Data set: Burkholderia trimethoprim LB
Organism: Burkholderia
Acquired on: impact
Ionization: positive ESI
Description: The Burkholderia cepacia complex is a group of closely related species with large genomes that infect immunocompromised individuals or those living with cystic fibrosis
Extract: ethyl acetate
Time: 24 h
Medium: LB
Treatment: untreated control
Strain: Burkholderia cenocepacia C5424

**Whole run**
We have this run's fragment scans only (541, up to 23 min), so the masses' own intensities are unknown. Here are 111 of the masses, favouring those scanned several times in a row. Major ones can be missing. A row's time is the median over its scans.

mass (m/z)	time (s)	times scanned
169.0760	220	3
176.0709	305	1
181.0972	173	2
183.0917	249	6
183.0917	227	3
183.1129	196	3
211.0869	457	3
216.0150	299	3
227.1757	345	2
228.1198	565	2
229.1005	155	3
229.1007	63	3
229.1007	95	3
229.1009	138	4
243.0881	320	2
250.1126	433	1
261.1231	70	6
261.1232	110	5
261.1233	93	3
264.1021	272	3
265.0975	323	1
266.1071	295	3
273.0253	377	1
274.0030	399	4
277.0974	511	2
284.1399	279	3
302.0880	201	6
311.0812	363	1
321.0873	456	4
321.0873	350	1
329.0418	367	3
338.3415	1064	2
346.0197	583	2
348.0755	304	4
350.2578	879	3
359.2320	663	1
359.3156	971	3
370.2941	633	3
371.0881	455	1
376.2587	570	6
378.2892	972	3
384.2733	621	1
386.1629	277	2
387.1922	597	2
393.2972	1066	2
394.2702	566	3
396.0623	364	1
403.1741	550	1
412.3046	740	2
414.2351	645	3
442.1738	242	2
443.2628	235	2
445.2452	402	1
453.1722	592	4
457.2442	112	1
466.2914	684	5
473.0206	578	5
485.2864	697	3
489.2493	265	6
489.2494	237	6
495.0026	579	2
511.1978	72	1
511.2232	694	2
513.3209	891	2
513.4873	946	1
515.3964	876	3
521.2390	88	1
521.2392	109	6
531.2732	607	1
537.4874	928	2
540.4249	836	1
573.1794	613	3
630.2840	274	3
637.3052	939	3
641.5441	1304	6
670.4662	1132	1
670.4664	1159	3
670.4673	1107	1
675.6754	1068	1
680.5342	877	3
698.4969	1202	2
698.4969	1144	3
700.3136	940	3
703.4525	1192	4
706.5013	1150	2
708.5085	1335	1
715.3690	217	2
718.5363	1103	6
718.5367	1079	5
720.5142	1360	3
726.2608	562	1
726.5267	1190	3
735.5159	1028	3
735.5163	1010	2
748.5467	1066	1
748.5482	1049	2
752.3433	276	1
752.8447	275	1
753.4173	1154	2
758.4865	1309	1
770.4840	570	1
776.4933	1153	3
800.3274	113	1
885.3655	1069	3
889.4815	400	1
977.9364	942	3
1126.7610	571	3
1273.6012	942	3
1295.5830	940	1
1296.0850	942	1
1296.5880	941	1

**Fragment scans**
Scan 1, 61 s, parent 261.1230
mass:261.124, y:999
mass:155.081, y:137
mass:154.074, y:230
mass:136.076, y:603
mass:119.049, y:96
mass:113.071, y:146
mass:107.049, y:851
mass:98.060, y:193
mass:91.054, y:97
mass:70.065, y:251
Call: Neutral formula C14H16N2O3 ([M+H]+); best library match cyclo(tyrosyl-prolyl), SMILES O=C1C(Cc2ccc(O)cc2)N=C(O)C2CCCN12.

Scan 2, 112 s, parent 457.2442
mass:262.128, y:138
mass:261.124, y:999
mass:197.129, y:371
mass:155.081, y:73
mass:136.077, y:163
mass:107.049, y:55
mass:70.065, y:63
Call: [M+H]+ of C24H32N4O5; a weak lead is Mabetailiamide, CC(C)C1NC(=O)C2CCCN2C(=O)C(Cc2ccc(O)cc2)NC(=O)C2CCCN2C1=O or something close to it. Estimated probability 0.60.

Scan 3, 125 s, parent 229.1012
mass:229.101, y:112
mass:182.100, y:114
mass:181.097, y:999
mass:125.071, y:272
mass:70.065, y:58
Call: [M+H]+ of C10H16N2O2S; a weak lead is cyclo(methionylpropyl), CSCCC1NC(=O)C2CCCN2C1=O or something close to it. Estimated probability 0.60.

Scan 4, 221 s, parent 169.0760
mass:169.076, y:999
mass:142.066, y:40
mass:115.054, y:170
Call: Tentatively Norharman, c1ccc2c(c1)[nH]c1cnccc12 (C11H8N2, [M+H]+). Estimated probability 0.54.
Possible structures for C11H8N2 [M+H]+ (probability): Norharman, c1ccc2c(c1)[nH]c1cnccc12 0.54; 5-Carboline, c1ccc2c(c1)[nH]c1ccncc12 0.04; something else 0.42

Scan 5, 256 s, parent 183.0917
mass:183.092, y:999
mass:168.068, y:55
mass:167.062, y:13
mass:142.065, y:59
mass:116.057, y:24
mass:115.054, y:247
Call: [M+H]+ of C12H10N2: Harman, Cc1nccc2c1[nH]c1ccccc12. Estimated probability 0.93.
Possible structures for C12H10N2 [M+H]+ (probability): Harman, Cc1nccc2c1[nH]c1ccccc12 0.93; something else 0.07

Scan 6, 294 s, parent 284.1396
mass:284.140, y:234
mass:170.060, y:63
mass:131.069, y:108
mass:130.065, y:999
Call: [M+H]+, C16H17N3O2, O=C1NC(Cc2c[nH]c3ccccc23)C(=O)N2CCCC12, cyclo(L-Trp-L-Pro) [level 2]

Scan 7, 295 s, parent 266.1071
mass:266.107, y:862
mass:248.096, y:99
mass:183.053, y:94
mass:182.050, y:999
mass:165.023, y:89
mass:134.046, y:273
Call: Likely CSc1nc(NCC=C(C)CO)c2[nH]cnc2n1 (C11H15N5OS, [M+H]+). Estimated probability 0.73. Class: Imidazopyrimidines.
Possible structures for C11H15N5OS [M+H]+ (probability): CSc1nc(NCC=C(C)CO)c2[nH]cnc2n1 0.73; something else 0.27

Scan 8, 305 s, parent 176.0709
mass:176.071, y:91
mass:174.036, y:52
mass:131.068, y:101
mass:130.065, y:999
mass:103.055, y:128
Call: Likely Indole-3-acetic acid, O=C(O)Cc1c[nH]c2ccccc12 (C10H9NO2, [M+H]+). Estimated probability 0.71.
Possible structures for C10H9NO2 [M+H]+ (probability): Indole-3-acetic acid, O=C(O)Cc1c[nH]c2ccccc12 0.71; something else 0.29

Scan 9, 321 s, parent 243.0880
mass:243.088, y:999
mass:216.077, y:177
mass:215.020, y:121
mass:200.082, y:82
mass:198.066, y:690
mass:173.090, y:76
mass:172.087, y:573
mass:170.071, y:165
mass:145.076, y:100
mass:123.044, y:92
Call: Tentative: lumichrome (C12H10N4O2, [M+H]+), Cc1cc2nc3[nH]c(=O)[nH]c(=O)c3nc2cc1C, or a close isomer.

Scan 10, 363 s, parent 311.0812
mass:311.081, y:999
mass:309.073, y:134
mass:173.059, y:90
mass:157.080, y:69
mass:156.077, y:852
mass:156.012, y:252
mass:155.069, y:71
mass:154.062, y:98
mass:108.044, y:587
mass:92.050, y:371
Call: Sulfadimethoxine, C12H14N4O4S, [M+H]+, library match (level 2). SMILES c1cc(N)ccc1S(=O)(=O)Nc1cc(OC)nc(OC)n1 Ambiguous: Sulfadoxine (COc1ncnc(NS(=O)(=O)c2ccc(N)cc2)c1OC) fits too.

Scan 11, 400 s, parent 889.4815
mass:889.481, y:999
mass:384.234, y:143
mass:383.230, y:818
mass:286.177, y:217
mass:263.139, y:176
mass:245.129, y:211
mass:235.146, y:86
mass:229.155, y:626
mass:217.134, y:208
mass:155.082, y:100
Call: [M+H]+ of C46H64N8O10; a weak lead is CCC(C)C(NC(=O)C1CCCN1C(=O)CNC(=O)C1CCCN1C(=O)C(Cc1ccccc1)NC(=O)C1CCCN1C(=O)C(Cc1ccc(O)cc1)NC(=O)C(N)C(C)C)C(=O)O or something close to it. Estimated probability 0.51.
Possible structures for C46H64N8O10 [M+H]+ (probability): CCC(C)C(NC(=O)C1CCCN1C(=O)CNC(=O)C1CCCN1C(=O)C(Cc1ccccc1)NC(=O)C1CCCN1C(=O)C(Cc1ccc(O)cc1)NC(=O)C(N)C(C)C)C(=O)O 0.38; something else 0.62

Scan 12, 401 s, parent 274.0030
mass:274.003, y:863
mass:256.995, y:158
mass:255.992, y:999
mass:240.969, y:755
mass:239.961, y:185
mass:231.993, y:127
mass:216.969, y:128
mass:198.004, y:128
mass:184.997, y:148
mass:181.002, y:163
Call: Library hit: 7-hydroxy-5,8-bis(methylsulanyl)-4H-1,4-benzothiazin-3-one; C10H11NO2S3; [M+H]+; CSc1cc(O)c(SC)c2c1NC(=O)CS2.

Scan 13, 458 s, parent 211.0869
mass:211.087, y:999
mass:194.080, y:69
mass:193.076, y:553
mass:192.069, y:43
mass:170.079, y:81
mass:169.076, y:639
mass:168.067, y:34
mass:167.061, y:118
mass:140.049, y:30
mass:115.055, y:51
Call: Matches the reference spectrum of 1-acetyl beta carboline. Formula C13H10N2O, ion [M+H]+, structure CC(=O)c1nccc2c1[nH]c1ccccc12. Isomers are not excluded.

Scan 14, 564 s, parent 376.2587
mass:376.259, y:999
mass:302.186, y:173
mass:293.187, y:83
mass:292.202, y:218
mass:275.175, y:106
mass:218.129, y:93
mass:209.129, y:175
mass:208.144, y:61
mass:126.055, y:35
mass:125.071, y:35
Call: Likely CC(C)(C)C(=O)Nc1cc(NC(=O)C(C)(C)C)cc(NC(=O)C(C)(C)C)c1 (C21H33N3O3, [M+H]+). Estimated probability 0.71. Class: Benzene and substituted derivatives.
Possible structures for C21H33N3O3 [M+H]+ (probability): CC(C)(C)C(=O)Nc1cc(NC(=O)C(C)(C)C)cc(NC(=O)C(C)(C)C)c1 0.71; something else 0.29

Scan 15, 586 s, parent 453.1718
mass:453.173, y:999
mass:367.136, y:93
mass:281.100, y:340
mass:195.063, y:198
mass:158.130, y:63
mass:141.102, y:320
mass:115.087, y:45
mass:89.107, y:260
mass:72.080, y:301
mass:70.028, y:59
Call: Tentatively CC1CC(=O)OC(C)CC(=O)OC(C)CC(=O)OC(C)CC(=O)OC(C)CC(=O)O1 (C20H30O10, [M+Na]+).

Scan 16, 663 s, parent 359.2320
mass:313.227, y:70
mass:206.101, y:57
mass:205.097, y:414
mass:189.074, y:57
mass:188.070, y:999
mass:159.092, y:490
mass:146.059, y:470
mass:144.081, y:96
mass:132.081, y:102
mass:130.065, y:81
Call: [M+H]+ of C10:0 N-Acyl Tryptophan (C21H30N2O3); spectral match. C(Cc1c[nH]c2ccccc12)(NC(=O)CCCCCCCCC)C(=O)O Stereochemistry is not determined.

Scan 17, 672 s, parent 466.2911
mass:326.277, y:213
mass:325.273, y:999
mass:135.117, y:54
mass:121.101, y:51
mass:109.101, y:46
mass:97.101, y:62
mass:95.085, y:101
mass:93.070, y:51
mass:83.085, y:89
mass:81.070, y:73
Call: [M+H]+ of LPE 17:1, C22H44NO7P (rule-based lipid annotation). The chain is known only by its carbons and double bonds.

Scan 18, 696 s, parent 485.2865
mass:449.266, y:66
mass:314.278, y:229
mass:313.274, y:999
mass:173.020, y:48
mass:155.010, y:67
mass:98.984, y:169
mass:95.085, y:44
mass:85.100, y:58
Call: LPG 16:0, C22H45O9P, [M+H]+ (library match). The spectrum gives chain length, not branching or attachment site.

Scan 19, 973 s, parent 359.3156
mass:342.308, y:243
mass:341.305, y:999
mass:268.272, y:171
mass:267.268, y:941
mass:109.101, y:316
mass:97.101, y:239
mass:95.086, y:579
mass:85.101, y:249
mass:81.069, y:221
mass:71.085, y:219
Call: Tentative: MG 18:0 (C21H42O4, [M+H]+). The spectrum gives chain length, not branching or attachment site.

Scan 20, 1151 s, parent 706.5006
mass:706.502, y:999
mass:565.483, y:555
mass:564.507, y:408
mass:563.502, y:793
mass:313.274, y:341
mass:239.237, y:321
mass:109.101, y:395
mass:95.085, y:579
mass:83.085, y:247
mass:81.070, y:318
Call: A weak lead: PE 32:1;O, C37H72NO9P, [M+H]+. Estimated probability 0.78.

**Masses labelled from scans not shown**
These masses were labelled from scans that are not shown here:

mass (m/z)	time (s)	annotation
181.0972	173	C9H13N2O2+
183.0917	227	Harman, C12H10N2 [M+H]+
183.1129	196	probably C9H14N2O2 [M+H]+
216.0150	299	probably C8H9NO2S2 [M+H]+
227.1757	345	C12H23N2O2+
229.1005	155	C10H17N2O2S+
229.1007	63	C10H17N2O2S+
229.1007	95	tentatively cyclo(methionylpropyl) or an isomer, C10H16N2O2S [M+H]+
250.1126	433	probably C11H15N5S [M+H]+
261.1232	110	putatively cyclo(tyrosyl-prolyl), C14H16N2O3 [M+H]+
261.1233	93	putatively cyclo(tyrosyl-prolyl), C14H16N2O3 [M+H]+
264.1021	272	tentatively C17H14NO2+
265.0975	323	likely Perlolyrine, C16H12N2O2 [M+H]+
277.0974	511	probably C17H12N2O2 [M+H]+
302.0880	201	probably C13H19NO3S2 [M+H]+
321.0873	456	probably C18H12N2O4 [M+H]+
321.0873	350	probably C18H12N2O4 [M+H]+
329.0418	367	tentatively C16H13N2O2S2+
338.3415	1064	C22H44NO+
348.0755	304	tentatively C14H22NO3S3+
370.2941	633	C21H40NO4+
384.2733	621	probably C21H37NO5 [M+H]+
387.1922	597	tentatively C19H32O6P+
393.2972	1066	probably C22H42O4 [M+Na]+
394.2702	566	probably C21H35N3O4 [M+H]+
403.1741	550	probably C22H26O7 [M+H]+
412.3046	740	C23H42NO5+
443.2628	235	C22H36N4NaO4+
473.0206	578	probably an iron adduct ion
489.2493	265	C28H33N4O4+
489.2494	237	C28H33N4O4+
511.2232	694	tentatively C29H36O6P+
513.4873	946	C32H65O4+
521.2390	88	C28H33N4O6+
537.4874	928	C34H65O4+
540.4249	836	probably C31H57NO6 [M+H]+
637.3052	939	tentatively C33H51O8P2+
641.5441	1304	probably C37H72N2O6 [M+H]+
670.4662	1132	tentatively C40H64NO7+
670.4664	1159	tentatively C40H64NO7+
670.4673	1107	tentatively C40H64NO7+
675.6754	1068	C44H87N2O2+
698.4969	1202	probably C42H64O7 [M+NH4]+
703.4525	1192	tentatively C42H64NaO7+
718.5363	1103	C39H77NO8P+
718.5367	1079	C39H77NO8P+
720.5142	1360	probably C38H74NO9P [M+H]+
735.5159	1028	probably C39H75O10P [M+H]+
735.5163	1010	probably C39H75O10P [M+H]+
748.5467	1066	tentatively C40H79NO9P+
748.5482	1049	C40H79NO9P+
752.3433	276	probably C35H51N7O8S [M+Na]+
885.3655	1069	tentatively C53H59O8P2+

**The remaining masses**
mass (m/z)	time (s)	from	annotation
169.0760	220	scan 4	tentatively Norharman, C11H8N2 [M+H]+
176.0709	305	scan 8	likely Indole-3-acetic acid, C10H9NO2 [M+H]+
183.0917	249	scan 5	Harman, C12H10N2 [M+H]+
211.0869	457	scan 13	putatively 1-acetyl beta carboline, C13H10N2O [M+H]+
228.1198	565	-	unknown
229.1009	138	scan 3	tentatively cyclo(methionylpropyl) or an isomer, C10H16N2O2S [M+H]+
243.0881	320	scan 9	tentatively lumichrome or an isomer, C12H10N4O2 [M+H]+
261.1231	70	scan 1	putatively cyclo(tyrosyl-prolyl), C14H16N2O3 [M+H]+
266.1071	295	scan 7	likely CSc1nc(NCC=C(C)CO)c2[nH]cnc2n1, C11H15N5OS [M+H]+
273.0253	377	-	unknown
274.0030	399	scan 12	putatively 7-hydroxy-5,8-bis(methylsulanyl)-4H-1,4-benzothiazin-3-one, C10H11NO2S3 [M+H]+
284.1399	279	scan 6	putatively cyclo(L-Trp-L-Pro), C16H17N3O2 [M+H]+
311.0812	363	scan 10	putatively Sulfadimethoxine or an isomer, C12H14N4O4S [M+H]+, often an added standard
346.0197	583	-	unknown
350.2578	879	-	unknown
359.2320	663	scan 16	putatively C10:0 N-Acyl Tryptophan, C21H30N2O3 [M+H]+
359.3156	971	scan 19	tentatively MG 18:0 or an isomer, C21H42O4 [M+H]+
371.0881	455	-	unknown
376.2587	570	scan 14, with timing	likely CC(C)(C)C(=O)Nc1cc(NC(=O)C(C)(C)C)cc(NC(=O)C(C)(C)C)c1, C21H33N3O3 [M+H]+, usually a lab contaminant, though it may just be [M+H-H2O]+ of the molecule that gives 394.2702 (C21H35N3O4)
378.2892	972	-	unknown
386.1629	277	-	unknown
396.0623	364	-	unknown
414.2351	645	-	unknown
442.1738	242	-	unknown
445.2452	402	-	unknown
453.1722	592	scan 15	tentatively CC1CC(=O)OC(C)CC(=O)OC(C)CC(=O)OC(C)CC(=O)OC(C)CC(=O)O1, C20H30O10 [M+Na]+, usually a lab contaminant
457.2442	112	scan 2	tentatively Mabetailiamide or an isomer, C24H32N4O5 [M+H]+
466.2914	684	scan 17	LPE 17:1, C22H44NO7P [M+H]+
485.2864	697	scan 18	putatively LPG 16:0, C22H45O9P [M+H]+
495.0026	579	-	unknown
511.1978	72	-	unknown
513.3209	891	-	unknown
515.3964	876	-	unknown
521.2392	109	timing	probably [2M+H]+ of the molecule that gives 261.1232 (putatively cyclo(tyrosyl-prolyl))
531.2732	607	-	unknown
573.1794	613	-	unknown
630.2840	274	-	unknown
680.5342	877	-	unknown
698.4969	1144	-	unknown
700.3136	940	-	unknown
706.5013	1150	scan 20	tentatively PE 32:1;O, C37H72NO9P [M+H]+
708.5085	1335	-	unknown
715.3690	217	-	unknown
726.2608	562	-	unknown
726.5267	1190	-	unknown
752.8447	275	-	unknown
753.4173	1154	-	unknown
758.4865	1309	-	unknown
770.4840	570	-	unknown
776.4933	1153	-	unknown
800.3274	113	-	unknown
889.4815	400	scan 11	tentatively CCC(C)C(NC(=O)C1CCCN1C(=O)CNC(=O)C1CCCN1C(=O)C(Cc1ccccc1)NC(=O)C1CCCN1C(=O)C(Cc1ccc(O)cc1)NC(=O)C(N)C(C)C)C(=O)O or an isomer, C46H64N8O10 [M+H]+
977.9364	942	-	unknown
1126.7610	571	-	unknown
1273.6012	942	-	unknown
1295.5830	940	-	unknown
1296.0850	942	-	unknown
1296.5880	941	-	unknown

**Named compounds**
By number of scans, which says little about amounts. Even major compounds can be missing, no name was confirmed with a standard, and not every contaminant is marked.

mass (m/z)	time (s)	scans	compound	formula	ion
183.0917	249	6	Harman	C12H10N2	[M+H]+
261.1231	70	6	putatively cyclo(tyrosyl-prolyl)	C14H16N2O3	[M+H]+
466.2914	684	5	LPE 17:1	C22H44NO7P	[M+H]+
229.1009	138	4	tentatively cyclo(methionylpropyl) or an isomer	C10H16N2O2S	[M+H]+
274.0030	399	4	putatively 7-hydroxy-5,8-bis(methylsulanyl)-4H-1,4-benzothiazin-3-one	C10H11NO2S3	[M+H]+
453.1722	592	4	tentatively CC1CC(=O)OC(C)CC(=O)OC(C)CC(=O)OC(C)CC(=O)OC(C)CC(=O)O1, usually a lab contaminant	C20H30O10	[M+Na]+
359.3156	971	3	tentatively MG 18:0 or an isomer	C21H42O4	[M+H]+
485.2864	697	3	putatively LPG 16:0	C22H45O9P	[M+H]+
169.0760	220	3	tentatively Norharman	C11H8N2	[M+H]+
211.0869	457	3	putatively 1-acetyl beta carboline	C13H10N2O	[M+H]+
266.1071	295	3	likely CSc1nc(NCC=C(C)CO)c2[nH]cnc2n1	C11H15N5OS	[M+H]+
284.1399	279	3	putatively cyclo(L-Trp-L-Pro)	C16H17N3O2	[M+H]+
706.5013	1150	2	tentatively PE 32:1;O	C37H72NO9P	[M+H]+
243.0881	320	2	tentatively lumichrome or an isomer	C12H10N4O2	[M+H]+
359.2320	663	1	putatively C10:0 N-Acyl Tryptophan	C21H30N2O3	[M+H]+
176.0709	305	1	likely Indole-3-acetic acid	C10H9NO2	[M+H]+
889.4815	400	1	tentatively CCC(C)C(NC(=O)C1CCCN1C(=O)CNC(=O)C1CCCN1C(=O)C(Cc1ccccc1)NC(=O)C1CCCN1C(=O)C(Cc1ccc(O)cc1)NC(=O)C(N)C(C)C)C(=O)O or an isomer	C46H64N8O10	[M+H]+
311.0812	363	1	putatively Sulfadimethoxine or an isomer, often an added standard	C12H14N4O4S	[M+H]+
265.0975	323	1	likely Perlolyrine	C16H12N2O2	[M+H]+
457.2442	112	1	tentatively Mabetailiamide or an isomer	C24H32N4O5	[M+H]+